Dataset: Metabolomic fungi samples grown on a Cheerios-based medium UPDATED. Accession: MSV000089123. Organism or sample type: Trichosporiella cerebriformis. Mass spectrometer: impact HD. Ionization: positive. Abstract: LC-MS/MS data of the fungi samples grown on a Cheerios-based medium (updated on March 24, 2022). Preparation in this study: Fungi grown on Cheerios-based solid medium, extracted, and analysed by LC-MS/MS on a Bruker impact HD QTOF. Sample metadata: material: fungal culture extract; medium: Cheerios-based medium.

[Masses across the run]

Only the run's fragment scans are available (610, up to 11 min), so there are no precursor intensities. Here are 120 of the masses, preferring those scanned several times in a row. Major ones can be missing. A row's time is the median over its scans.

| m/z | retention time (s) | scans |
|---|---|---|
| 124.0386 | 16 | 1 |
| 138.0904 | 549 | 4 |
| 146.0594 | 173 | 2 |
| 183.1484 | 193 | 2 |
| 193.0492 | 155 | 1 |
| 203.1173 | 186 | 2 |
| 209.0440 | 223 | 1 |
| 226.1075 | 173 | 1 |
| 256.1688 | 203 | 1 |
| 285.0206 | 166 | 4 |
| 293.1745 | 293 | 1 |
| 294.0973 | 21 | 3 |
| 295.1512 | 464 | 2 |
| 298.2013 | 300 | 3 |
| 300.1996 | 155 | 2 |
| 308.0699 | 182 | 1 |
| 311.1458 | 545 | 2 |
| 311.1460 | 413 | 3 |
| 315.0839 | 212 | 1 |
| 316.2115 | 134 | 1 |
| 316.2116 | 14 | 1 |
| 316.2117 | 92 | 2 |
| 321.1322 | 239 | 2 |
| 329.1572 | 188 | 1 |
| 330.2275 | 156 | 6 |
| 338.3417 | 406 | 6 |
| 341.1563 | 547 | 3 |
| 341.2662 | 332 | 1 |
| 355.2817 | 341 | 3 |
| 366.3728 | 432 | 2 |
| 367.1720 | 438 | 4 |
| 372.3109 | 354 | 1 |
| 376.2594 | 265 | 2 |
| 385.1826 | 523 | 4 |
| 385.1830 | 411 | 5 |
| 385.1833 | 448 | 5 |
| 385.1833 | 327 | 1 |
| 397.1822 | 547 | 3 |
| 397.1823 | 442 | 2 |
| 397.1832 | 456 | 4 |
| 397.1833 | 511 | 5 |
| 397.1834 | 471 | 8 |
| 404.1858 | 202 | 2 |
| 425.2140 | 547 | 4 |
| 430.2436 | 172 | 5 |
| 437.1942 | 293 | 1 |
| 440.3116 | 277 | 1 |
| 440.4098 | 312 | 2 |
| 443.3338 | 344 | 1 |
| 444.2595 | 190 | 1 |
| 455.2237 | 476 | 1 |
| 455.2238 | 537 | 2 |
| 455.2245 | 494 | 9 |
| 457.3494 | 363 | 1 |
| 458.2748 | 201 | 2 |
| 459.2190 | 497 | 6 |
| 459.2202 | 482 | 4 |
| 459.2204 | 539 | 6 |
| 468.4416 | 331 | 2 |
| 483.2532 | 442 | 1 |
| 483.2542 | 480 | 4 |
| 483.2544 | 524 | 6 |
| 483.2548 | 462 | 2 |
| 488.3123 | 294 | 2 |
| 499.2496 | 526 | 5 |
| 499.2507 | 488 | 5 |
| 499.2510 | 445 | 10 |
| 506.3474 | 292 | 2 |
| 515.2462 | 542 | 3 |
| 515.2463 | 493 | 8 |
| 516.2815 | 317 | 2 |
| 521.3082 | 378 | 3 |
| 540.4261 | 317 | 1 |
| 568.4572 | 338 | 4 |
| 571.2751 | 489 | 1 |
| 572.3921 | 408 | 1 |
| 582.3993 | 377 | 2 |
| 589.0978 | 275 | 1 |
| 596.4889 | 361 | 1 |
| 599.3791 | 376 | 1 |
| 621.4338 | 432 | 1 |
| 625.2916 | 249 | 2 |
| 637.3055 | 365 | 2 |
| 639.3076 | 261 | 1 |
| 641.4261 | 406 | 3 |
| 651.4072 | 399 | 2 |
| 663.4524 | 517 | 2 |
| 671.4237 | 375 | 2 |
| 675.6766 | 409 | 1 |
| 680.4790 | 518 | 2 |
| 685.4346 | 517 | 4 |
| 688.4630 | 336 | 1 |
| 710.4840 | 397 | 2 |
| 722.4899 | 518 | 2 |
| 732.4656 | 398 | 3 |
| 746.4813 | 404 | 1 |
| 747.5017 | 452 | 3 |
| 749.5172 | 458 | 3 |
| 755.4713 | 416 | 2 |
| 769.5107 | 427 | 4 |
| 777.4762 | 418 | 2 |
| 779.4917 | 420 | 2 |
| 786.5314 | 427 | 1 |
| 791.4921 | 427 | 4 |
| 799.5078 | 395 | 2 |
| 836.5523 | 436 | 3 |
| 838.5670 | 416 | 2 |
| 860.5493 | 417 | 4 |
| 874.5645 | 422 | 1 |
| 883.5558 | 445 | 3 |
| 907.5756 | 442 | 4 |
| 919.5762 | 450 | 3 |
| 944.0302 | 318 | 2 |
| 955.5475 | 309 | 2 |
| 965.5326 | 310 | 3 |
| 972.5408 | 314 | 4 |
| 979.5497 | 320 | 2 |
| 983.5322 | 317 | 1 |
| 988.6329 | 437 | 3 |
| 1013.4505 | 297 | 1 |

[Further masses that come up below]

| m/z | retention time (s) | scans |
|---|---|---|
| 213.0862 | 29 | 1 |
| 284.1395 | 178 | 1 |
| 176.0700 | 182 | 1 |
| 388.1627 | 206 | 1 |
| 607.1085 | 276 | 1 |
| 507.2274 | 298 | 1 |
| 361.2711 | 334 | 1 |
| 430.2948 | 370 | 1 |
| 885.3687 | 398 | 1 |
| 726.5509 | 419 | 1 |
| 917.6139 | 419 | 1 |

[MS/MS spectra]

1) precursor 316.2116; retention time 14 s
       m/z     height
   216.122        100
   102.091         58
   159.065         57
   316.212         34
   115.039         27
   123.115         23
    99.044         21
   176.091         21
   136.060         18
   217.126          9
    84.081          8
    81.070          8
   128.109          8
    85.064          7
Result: [M+H]+ of C16H29NO5; a weak lead is COC(=O)CCC(=O)OCCN1C(C)(C)CC(O)CC1(C)C or something close to it.
Peak formulas, by exact mass: 316.212: precursor; 216.122: C10H18NO4+; 176.091: C7H14NO4+; 159.065: C7H11O4+; 136.060: C4H10NO4+; 123.115: C9H15+; 115.039: C5H7O3+; 102.091: C5H12NO+; 99.044: C5H7O2+; 85.064: C5H9O+; 84.081: C5H10N+; 81.070: C6H9+
Chance of each structure for C16H29NO5 [M+H]+: 0.37 COC(=O)CCC(=O)OCCN1C(C)(C)CC(O)CC1(C)C; 0.06 C=C(CC(=O)OC)OOCCN1C(C)(C)CC(O)CC1(C)C; 0.03 COC(=O)CCC(=O)OCCN1C(C)(C)CCC(O)C1(C)C; 0.54 something else

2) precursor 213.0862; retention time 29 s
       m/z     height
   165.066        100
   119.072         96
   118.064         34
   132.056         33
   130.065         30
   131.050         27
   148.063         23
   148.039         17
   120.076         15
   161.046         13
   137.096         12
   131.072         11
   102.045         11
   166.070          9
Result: Level 3: C9H12N2O4 | [M+H]+ | NC(CO)C(O)c1ccc([N+](=O)[O-])cc1 or isomer. Belongs to Benzenoids > Benzene and substituted derivatives.
Peak formulas, by exact mass: 165.066: C8H9N2O2+ (CH4O2 lost); 161.046: C9H7NO2+•; 148.063: C8H8N2O+•; 148.039: C8H6NO2+; 119.072: C8H9N+•; 118.064: C8H8N+ (CH5NO4 lost)

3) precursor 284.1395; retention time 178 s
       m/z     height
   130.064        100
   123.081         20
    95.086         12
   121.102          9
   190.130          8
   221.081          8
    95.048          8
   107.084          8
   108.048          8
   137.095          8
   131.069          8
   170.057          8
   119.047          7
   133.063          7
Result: [M+H]+ of C16H17N3O2; probably cyclo(L-Trp-L-Pro), O=C1NC(Cc2c[nH]c3ccccc23)C(=O)N2CCCC12 or a near isomer.
Peak formulas, by exact mass: 137.095: C9H13O+; 133.063: C9H9O+; 130.064: C9H8N+; 107.084: C8H11+; 95.086: C7H11+; 95.048: C6H7O+

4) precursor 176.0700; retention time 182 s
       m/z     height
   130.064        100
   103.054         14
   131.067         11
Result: Likely Indole-3-acetic acid, O=C(O)Cc1c[nH]c2ccccc12 (C10H9NO2, [M+H]+). Likely class: Indoles and derivatives.
Peak formulas, by exact mass: 130.064: C9H8N+ indolylmethyl (quinolinium); 103.054: C8H7+ (C2H3NO2 lost)
Chance of each structure for C10H9NO2 [M+H]+: 0.71 Indole-3-acetic acid, O=C(O)Cc1c[nH]c2ccccc12; 0.29 something else

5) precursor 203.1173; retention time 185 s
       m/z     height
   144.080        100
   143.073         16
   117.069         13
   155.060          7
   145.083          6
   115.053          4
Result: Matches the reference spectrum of N-Acetyltryptamine. Formula C12H14N2O, ion [M+H]+, structure CC(=O)NCCc1c[nH]c2ccccc12. Class: Organoheterocyclic compounds / Indoles and derivatives.
Peak formulas, by exact mass: 155.060: C10H7N2+; 144.080: C10H10N+ from *CCc1c[nH]c2ccccc12; 143.073: C10H9N+•; 117.069: C9H9+ (C3H6N2O lost); 115.053: C9H7+ (C3H8N2O lost)

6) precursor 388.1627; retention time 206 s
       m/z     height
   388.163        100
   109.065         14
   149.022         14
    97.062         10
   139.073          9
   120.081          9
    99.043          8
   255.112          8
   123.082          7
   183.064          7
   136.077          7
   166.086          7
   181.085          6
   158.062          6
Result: [M+Na]+ of C21H23N3O3; probably Brevianamide A, CC1(C)C2CC34CCCN3C(=O)C2(CC12Nc1ccccc1C2=O)N=C4O or a near isomer. Another ion of the same compound would help confirm this.
Peak formulas, by exact mass: 388.163: precursor; 166.086: C9H12NO2+; 139.073: C6H9N3O+•; 109.065: C7H9O+; 99.043: C5H7O2+; 97.062: C4H10NaO+

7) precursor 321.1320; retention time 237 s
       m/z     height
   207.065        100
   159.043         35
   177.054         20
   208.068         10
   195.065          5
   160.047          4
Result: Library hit: mycophenolic acid; C17H20O6; [M+H]+; C(C=C(C)CCC(=O)O)c1c(O)c2c(c(C)c1OC)COC2=O. (Isocoumarans).
Peak formulas, by exact mass: 207.065: C11H11O4+ from *Cc1c(O)c2c(c(C)c1OC)COC2=O; 195.065: C10H11O4+ from *c1c(O)c2c(c(C)c1OC)COC2=O; 177.054: C10H9O3+; 159.043: C10H7O2+

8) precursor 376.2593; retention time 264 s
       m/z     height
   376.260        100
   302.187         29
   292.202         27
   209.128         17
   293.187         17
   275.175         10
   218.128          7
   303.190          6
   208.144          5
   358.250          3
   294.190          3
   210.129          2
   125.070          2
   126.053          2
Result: Likely CC(C)(C)C(=O)Nc1cc(NC(=O)C(C)(C)C)cc(NC(=O)C(C)(C)C)c1 (C21H33N3O3, [M+H]+). Likely class: Benzene and substituted derivatives.
Peak formulas, by exact mass: 376.260: precursor; 275.175: C16H23N2O2+ from *c1cc(NC(=O)C(C)(C)C)cc(NC(=O)C(C)(C)C)c1; 218.128: C12H16N3O+; 209.128: C11H17N2O2+; 208.144: C11H18N3O+; 126.053: C6H8NO2+; 125.070: C6H9N2O+
Chance of each structure for C21H33N3O3 [M+H]+: 0.71 CC(C)(C)C(=O)Nc1cc(NC(=O)C(C)(C)C)cc(NC(=O)C(C)(C)C)c1; 0.29 something else

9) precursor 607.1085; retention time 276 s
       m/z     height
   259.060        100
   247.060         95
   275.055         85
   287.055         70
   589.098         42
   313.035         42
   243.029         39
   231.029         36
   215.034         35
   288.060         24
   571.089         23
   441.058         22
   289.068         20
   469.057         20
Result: Tentative: Xanthoepocin 130120 (C30H22O14, [M+H]+), c1(C)cc2cc3c(c(O)c2c(=O)o1)C(O)C1(C24OC2(OC)C(=O)c2cc5cc(C)oc(=O)c5c(O)c2C4O)OC1(OC)C3=O, or a close isomer. Compound class: Naphthopyrans.
Peak formulas, by exact mass: 589.098: C30H21O13+ (H2O lost); 469.057: C19H17O14+; 441.058: C25H13O8+; 313.035: C16H9O7+; 287.055: C15H11O6+; 275.055: C14H11O6+; 259.060: C14H11O5+; 247.060: C13H11O5+; 243.029: C13H7O5+; 231.029: C12H7O5+; 215.034: C12H7O4+

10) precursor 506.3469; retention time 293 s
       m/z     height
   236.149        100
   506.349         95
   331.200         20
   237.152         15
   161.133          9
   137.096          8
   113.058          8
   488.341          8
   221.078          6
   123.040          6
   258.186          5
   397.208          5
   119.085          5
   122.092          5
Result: Lipid: LDGTS 19:5 (C29H47NO6, [M+H]+). The chain is known only by its carbons and double bonds.
Peak formulas, by exact mass: 506.349: precursor; 236.149: C10H22NO5+; 221.078: C12H13O4+; 161.133: C12H17+; 137.096: C9H13O+; 119.085: C9H11+

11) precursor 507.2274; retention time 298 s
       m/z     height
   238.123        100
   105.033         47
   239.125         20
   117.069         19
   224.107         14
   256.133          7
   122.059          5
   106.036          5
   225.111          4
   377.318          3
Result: Neutral formula C32H30N2O4 ([M+H]+); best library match Asperphenamate, SMILES O=C(NC(COC(=O)C(Cc1ccccc1)NC(=O)c1ccccc1)Cc1ccccc1)c1ccccc1. Compound class: Organic acids and derivatives > Carboxylic acids and derivatives.
Peak formulas, by exact mass: 256.133: C16H18NO2+; 238.123: C16H16NO+ from *CC(Cc1ccccc1)NC(=O)c1ccccc1; 224.107: C15H14NO+ from *C(Cc1ccccc1)NC(=O)c1ccccc1; 122.059: C7H8NO+ from *NC(=O)c1ccccc1; 117.069: C9H9+; 105.033: C7H5O+ benzoyl

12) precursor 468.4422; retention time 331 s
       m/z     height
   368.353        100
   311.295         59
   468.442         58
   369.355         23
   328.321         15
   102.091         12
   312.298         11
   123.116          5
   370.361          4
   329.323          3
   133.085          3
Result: [M+H]+ of C29H57NO3; a weak lead is CCCCCCCCCCCCCCCCCC(=O)OCCN1C(C)(C)CC(O)CC1(C)C or something close to it. Likely class: Fatty Acyls.
Peak formulas, by exact mass: 468.442: precursor; 368.353: C23H46NO2+; 328.321: C20H42NO2+; 311.295: C20H39O2+; 123.116: C9H15+; 102.091: C5H12NO+

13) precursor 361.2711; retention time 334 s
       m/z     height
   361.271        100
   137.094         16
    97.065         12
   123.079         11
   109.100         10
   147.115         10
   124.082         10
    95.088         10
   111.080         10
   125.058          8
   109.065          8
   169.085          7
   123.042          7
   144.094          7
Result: [M+Na]+ of C21H38O3; a weak lead is 2-methoxyethyl (9Z,12Z)-octadeca-9,12-dienoate, CCCCCC=CCC=CCCCCCCCC(=O)OCCOC or something close to it.
Peak formulas, by exact mass: 361.271: precursor; 169.085: C9H13O3+; 147.115: C11H15+; 137.094: C7H14NaO+; 125.058: C7H9O2+; 111.080: C7H11O+; 109.100: C8H13+; 97.065: C6H9O+

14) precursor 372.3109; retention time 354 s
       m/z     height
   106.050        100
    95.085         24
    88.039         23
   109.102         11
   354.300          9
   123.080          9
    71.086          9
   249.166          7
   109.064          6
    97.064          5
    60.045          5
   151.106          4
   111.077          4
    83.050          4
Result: Tentative: Ser-C18:0 (C21H41NO4, [M+H]+), CCCCCCCCCCCCCCCCCC(=O)NC(CO)C(=O)O, or a close isomer. Chain isomers are possible.
Peak formulas, by exact mass: 354.300: C21H40NO3+ (H2O lost); 109.102: C8H13+; 106.050: C3H8NO3+; 95.085: C7H11+; 88.039: C3H6NO2+

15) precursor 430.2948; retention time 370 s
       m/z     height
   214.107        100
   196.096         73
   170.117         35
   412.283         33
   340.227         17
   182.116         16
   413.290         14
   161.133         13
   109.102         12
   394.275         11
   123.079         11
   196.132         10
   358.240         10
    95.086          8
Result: [M+H]+ of C26H39NO4; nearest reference CCC(C)c1c(O)c(C(=O)C2C3C(C)CC(C)CC3C=CC2C2(C)OC2C)c(O)n1C, or a close isomer.
Peak formulas, by exact mass: 412.283: C26H38NO3+ (H2O lost); 394.275: C26H36NO2+ (2 H2O lost); 340.227: C22H30NO2+ (C4H10O2 lost); 214.107: C10H16NO4+; 196.132: C11H18NO2+; 196.096: C10H14NO3+; 182.116: C10H16NO2+; 170.117: C9H16NO2+; 109.102: C8H13+

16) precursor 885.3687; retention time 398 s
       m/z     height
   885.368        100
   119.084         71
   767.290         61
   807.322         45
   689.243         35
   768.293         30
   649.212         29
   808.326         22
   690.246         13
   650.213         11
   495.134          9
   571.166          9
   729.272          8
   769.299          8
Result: [M+H]+ of C53H58O8P2; best candidate, uncertain: CC(C)(c1ccccc1)c1ccc(OP2(=O)OCC3(CO2)COP(=O)(Oc2ccc(C(C)(C)c4ccccc4)cc2C(C)(C)c2ccccc2)OC3)c(C(C)(C)c2ccccc2)c1.
Peak formulas, by exact mass: 885.368: precursor; 807.322: C47H53O8P2+ (C6H6 lost); 729.272: C41H47O8P2+; 119.084: C9H11+
Chance of each structure for C53H58O8P2 [M+H]+: 0.55 CC(C)(c1ccccc1)c1ccc(OP2(=O)OCC3(CO2)COP(=O)(Oc2ccc(C(C)(C)c4ccccc4)cc2C(C)(C)c2ccccc2)OC3)c(C(C)(C)c2ccccc2)c1; 0.45 something else

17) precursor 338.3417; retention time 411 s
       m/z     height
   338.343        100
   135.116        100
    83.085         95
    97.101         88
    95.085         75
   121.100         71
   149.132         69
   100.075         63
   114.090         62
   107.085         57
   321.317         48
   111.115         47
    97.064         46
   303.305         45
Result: Lipid FA 22:1 amide (C22H43NO, [M+H]+), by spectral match. Compound class: fatty acid amide.
Peak formulas, by exact mass: 338.343: precursor; 303.305: C22H39+ (H2O + NH3 lost); 149.132: C11H17+; 135.116: C10H15+; 121.100: C9H13+; 114.090: C6H12NO+; 111.115: C8H15+; 107.085: C8H11+; 100.075: C5H10NO+; 97.101: C7H13+; 97.064: C6H9O+; 95.085: C7H11+; 83.085: C6H11+

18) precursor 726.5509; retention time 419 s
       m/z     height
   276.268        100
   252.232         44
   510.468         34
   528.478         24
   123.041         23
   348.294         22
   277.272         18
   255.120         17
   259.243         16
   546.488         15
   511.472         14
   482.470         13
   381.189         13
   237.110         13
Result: Probably HexCer 35:3;O3, C41H75NO9, as [M+H]+.
Peak formulas, by exact mass: 546.488: C35H64NO3+; 528.478: C35H62NO2+; 482.470: C34H60N+; 381.189: C20H29O7+; 276.268: C19H34N+; 255.120: C13H19O5+; 252.232: C16H30NO+; 237.110: C13H17O4+

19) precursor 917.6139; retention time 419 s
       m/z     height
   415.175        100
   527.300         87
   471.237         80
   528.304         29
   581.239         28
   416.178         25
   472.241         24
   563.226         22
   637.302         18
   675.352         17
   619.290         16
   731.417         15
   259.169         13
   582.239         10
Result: [M+H]+ of C56H84O10; best candidate, uncertain: CC(C)(C)c1cc(CCC(=O)OCC(CO)(COC(=O)CCc2cc(C(C)(C)C)c(O)c(C(C)(C)C)c2)COC(=O)CCc2cc(C(C)(C)C)c(O)c(C(C)(C)C)c2)cc(C(C)(C)C)c1O. This scan alone may not settle the call.
Peak formulas, by exact mass: 675.352: C40H51O9+; 637.302: C36H45O10+; 619.290: C36H43O9+; 582.239: C32H38O10+•; 581.239: C32H37O10+; 563.226: C32H35O9+; 527.300: C31H43O7+; 471.237: C27H35O7+; 415.175: C23H27O7+; 259.169: C17H23O2+
Chance of each structure for C56H84O10 [M+H]+: 0.68 CC(C)(C)c1cc(CCC(=O)OCC(CO)(COC(=O)CCc2cc(C(C)(C)C)c(O)c(C(C)(C)C)c2)COC(=O)CCc2cc(C(C)(C)C)c(O)c(C(C)(C)C)c2)cc(C(C)(C)C)c1O; 0.32 something else

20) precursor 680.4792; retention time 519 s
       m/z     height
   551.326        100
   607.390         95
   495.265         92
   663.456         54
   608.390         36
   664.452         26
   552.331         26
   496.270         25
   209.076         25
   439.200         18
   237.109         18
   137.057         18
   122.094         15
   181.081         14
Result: Likely Tris(2,4-di-tert-butylphenyl)phosphate, CC(C)(C)c1ccc(OP(=O)(Oc2ccc(C(C)(C)C)cc2C(C)(C)C)Oc2ccc(C(C)(C)C)cc2C(C)(C)C)c(C(C)(C)C)c1 (C42H63O4P, [M+NH4]+). Likely class: Organic phosphoric acids and derivatives.
Peak formulas, by exact mass: 607.390: C38H56O4P+ (C4H11N lost); 551.326: C34H48O4P+; 495.265: C30H40O4P+; 439.200: C26H32O4P+
Chance of each structure for C42H63O4P [M+NH4]+: 0.78 Tris(2,4-di-tert-butylphenyl)phosphate, CC(C)(C)c1ccc(OP(=O)(Oc2ccc(C(C)(C)C)cc2C(C)(C)C)Oc2ccc(C(C)(C)C)cc2C(C)(C)C)c(C(C)(C)C)c1; 0.22 something else

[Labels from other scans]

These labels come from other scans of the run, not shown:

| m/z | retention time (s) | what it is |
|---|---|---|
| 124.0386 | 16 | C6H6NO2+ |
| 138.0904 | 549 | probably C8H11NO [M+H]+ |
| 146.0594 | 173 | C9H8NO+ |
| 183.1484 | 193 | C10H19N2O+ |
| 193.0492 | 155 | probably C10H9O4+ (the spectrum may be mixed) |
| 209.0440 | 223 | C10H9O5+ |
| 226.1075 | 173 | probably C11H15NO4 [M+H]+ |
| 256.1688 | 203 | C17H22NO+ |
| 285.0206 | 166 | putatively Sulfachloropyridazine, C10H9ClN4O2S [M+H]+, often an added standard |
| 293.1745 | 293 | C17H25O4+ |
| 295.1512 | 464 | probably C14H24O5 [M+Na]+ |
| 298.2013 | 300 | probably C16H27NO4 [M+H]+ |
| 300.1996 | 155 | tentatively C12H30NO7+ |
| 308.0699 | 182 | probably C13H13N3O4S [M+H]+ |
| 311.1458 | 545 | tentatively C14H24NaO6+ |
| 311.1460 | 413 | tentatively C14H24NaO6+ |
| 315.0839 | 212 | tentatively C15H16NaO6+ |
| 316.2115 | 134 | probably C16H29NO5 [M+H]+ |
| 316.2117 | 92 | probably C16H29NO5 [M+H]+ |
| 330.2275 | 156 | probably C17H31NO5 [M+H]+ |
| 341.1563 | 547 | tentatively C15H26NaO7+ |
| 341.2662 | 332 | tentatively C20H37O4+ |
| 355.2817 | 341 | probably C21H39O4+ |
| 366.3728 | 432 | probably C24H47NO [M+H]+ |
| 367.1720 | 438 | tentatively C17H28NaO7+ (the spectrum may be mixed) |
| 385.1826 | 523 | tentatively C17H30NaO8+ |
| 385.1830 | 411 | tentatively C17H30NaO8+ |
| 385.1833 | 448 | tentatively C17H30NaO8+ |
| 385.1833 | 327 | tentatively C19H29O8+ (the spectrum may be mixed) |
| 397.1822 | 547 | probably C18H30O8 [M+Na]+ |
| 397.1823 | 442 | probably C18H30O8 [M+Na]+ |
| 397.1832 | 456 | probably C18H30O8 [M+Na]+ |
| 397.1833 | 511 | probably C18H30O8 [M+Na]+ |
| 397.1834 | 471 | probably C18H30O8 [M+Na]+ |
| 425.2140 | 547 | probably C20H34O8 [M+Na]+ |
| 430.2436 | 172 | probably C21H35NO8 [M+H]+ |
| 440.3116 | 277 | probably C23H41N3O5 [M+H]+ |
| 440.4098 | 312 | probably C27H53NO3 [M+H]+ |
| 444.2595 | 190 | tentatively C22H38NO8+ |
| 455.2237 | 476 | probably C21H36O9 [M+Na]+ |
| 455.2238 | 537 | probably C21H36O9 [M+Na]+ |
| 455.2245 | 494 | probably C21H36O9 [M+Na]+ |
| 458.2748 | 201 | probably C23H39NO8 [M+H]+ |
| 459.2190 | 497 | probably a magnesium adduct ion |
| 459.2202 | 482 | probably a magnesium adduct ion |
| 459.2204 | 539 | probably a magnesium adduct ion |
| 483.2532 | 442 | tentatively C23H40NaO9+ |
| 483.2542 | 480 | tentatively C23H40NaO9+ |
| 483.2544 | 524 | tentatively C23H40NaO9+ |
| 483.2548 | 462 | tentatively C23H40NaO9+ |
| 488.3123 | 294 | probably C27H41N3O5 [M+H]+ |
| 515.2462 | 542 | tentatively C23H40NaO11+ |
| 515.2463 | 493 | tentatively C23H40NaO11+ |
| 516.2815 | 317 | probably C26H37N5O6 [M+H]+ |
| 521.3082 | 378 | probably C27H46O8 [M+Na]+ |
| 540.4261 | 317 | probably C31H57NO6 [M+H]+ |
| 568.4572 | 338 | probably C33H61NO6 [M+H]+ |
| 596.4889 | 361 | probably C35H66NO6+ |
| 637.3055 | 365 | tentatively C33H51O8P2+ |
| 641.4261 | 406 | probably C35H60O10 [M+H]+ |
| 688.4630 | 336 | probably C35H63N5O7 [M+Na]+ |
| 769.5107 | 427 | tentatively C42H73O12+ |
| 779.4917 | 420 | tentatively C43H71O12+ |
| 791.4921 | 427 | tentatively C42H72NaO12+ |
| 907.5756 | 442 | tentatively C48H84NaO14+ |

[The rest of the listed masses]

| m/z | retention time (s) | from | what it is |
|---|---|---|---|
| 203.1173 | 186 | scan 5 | putatively N-Acetyltryptamine, C12H14N2O [M+H]+ |
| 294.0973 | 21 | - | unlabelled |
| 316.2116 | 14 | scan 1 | tentatively COC(=O)CCC(=O)OCCN1C(C)(C)CC(O)CC1(C)C or an isomer, C16H29NO5 [M+H]+, usually a lab contaminant |
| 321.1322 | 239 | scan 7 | putatively mycophenolic acid, C17H20O6 [M+H]+ |
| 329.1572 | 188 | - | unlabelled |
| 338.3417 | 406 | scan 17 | putatively FA 22:1 amide, C22H43NO [M+H]+, usually a lab contaminant |
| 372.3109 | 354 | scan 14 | tentatively Ser-C18:0 or an isomer, C21H41NO4 [M+H]+ |
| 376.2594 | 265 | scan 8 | likely CC(C)(C)C(=O)Nc1cc(NC(=O)C(C)(C)C)cc(NC(=O)C(C)(C)C)c1, C21H33N3O3 [M+H]+, usually a lab contaminant |
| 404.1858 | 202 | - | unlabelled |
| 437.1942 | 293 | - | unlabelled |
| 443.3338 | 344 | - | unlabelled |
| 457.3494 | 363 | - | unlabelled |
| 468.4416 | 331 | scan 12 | tentatively CCCCCCCCCCCCCCCCCC(=O)OCCN1C(C)(C)CC(O)CC1(C)C or an isomer, C29H57NO3 [M+H]+, usually a lab contaminant |
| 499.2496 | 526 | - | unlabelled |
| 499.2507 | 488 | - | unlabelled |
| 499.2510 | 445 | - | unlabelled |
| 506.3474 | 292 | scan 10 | LDGTS 19:5, C29H47NO6 [M+H]+ |
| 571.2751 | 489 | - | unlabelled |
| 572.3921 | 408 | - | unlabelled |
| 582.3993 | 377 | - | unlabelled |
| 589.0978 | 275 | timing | probably [M+H-H2O]+ of the molecule that gives 607.1085 (tentatively Xanthoepocin 130120 or an isomer) |
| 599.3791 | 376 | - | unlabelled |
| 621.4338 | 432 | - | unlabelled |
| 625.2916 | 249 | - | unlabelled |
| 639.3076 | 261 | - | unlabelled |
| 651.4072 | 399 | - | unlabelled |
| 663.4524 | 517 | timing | probably [M+H]+ of the molecule that gives 680.4790 (likely Tris(2,4-di-tert-butylphenyl)phosphate), usually a lab contaminant |
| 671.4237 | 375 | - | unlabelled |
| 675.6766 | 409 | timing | probably [2M+H]+ of the molecule that gives 338.3417 (putatively FA 22:1 amide), usually a lab contaminant |
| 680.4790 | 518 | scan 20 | likely Tris(2,4-di-tert-butylphenyl)phosphate, C42H63O4P [M+NH4]+, usually a lab contaminant |
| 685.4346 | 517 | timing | probably [M+Na]+ of the molecule that gives 680.4790 (likely Tris(2,4-di-tert-butylphenyl)phosphate), usually a lab contaminant |
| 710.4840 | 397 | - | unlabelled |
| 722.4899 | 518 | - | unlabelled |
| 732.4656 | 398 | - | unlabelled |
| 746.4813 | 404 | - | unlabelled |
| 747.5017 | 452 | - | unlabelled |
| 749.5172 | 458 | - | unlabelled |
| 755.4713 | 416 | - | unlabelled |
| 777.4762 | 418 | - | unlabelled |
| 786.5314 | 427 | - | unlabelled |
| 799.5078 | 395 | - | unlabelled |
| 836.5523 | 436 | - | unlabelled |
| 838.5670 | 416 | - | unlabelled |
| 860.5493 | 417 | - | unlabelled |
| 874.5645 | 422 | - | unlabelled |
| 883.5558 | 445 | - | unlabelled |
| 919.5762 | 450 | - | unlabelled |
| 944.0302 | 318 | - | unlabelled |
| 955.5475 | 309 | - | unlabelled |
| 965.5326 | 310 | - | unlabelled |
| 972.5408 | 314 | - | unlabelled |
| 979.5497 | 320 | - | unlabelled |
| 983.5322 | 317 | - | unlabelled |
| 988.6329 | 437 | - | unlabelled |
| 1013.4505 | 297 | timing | probably [2M+H]+ of the molecule that gives 507.2274 (putatively Asperphenamate) |
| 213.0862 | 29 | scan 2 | tentatively NC(CO)C(O)c1ccc([N+](=O)[O-])cc1 or an isomer, C9H12N2O4 [M+H]+ |
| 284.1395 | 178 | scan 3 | likely cyclo(L-Trp-L-Pro) or an isomer, C16H17N3O2 [M+H]+ |
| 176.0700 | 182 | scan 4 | likely Indole-3-acetic acid, C10H9NO2 [M+H]+ |
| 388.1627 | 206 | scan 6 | likely Brevianamide A or an isomer, C21H23N3O3 [M+Na]+ |
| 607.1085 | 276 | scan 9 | tentatively Xanthoepocin 130120 or an isomer, C30H22O14 [M+H]+ |
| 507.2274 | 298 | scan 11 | putatively Asperphenamate, C32H30N2O4 [M+H]+ |
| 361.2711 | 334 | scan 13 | tentatively 2-methoxyethyl (9Z,12Z)-octadeca-9,12-dienoate or an isomer, C21H38O3 [M+Na]+ |
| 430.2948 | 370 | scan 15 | tentatively CCC(C)c1c(O)c(C(=O)C2C3C(C)CC(C)CC3C=CC2C2(C)OC2C)c(O)n1C or an isomer, C26H39NO4 [M+H]+ |
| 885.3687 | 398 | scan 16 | tentatively CC(C)(c1ccccc1)c1ccc(OP2(=O)OCC3(CO2)COP(=O)(Oc2ccc(C(C)(C)c4ccccc4)cc2C(C)(C)c2ccccc2)OC3)c(C(C)(C)c2ccccc2)c1, C53H58O8P2 [M+H]+, usually a lab contaminant |
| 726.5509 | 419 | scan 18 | likely HexCer 35:3;O3, C41H75NO9 [M+H]+ |
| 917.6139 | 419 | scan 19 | tentatively CC(C)(C)c1cc(CCC(=O)OCC(CO)(COC(=O)CCc2cc(C(C)(C)C)c(O)c(C(C)(C)C)c2)COC(=O)CCc2cc(C(C)(C)C)c(O)c(C(C)(C)C)c2)cc(C(C)(C)C)c1O, C56H84O10 [M+H]+, usually a lab contaminant |

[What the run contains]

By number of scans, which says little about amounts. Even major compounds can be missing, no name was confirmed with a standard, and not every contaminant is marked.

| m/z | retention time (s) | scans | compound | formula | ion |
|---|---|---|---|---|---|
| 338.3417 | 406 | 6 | putatively FA 22:1 amide, usually a lab contaminant | C22H43NO | [M+H]+ |
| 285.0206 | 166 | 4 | putatively Sulfachloropyridazine, often an added standard | C10H9ClN4O2S | [M+H]+ |
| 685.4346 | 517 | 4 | likely Tris(2,4-di-tert-butylphenyl)phosphate, usually a lab contaminant | C42H63O4P | probably [M+Na]+ |
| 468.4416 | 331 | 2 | tentatively CCCCCCCCCCCCCCCCCC(=O)OCCN1C(C)(C)CC(O)CC1(C)C or an isomer, usually a lab contaminant | C29H57NO3 | [M+H]+ |
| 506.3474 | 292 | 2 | LDGTS 19:5 | C29H47NO6 | [M+H]+ |
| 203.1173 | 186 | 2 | putatively N-Acetyltryptamine | C12H14N2O | [M+H]+ |
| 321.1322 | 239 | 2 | putatively mycophenolic acid | C17H20O6 | [M+H]+ |
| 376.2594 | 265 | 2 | likely CC(C)(C)C(=O)Nc1cc(NC(=O)C(C)(C)C)cc(NC(=O)C(C)(C)C)c1, usually a lab contaminant | C21H33N3O3 | [M+H]+ |
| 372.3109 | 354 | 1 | tentatively Ser-C18:0 or an isomer | C21H41NO4 | [M+H]+ |
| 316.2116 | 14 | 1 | tentatively COC(=O)CCC(=O)OCCN1C(C)(C)CC(O)CC1(C)C or an isomer, usually a lab contaminant | C16H29NO5 | [M+H]+ |
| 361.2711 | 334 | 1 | tentatively 2-methoxyethyl (9Z,12Z)-octadeca-9,12-dienoate or an isomer | C21H38O3 | [M+Na]+ |
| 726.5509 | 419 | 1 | likely HexCer 35:3;O3 | C41H75NO9 | [M+H]+ |
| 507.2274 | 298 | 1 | putatively Asperphenamate | C32H30N2O4 | [M+H]+ |
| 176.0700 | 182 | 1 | likely Indole-3-acetic acid | C10H9NO2 | [M+H]+ |
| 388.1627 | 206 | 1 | likely Brevianamide A or an isomer | C21H23N3O3 | [M+Na]+ |
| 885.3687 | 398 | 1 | tentatively CC(C)(c1ccccc1)c1ccc(OP2(=O)OCC3(CO2)COP(=O)(Oc2ccc(C(C)(C)c4ccccc4)cc2C(C)(C)c2ccccc2)OC3)c(C(C)(C)c2ccccc2)c1, usually a lab contaminant | C53H58O8P2 | [M+H]+ |
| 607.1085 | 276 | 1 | tentatively Xanthoepocin 130120 or an isomer | C30H22O14 | [M+H]+ |
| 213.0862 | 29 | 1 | tentatively NC(CO)C(O)c1ccc([N+](=O)[O-])cc1 or an isomer | C9H12N2O4 | [M+H]+ |
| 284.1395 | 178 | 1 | likely cyclo(L-Trp-L-Pro) or an isomer | C16H17N3O2 | [M+H]+ |
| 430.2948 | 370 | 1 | tentatively CCC(C)c1c(O)c(C(=O)C2C3C(C)CC(C)CC3C=CC2C2(C)OC2C)c(O)n1C or an isomer | C26H39NO4 | [M+H]+ |
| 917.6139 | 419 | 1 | tentatively CC(C)(C)c1cc(CCC(=O)OCC(CO)(COC(=O)CCc2cc(C(C)(C)C)c(O)c(C(C)(C)C)c2)COC(=O)CCc2cc(C(C)(C)C)c(O)c(C(C)(C)C)c2)cc(C(C)(C)C)c1O, usually a lab contaminant | C56H84O10 | [M+H]+ |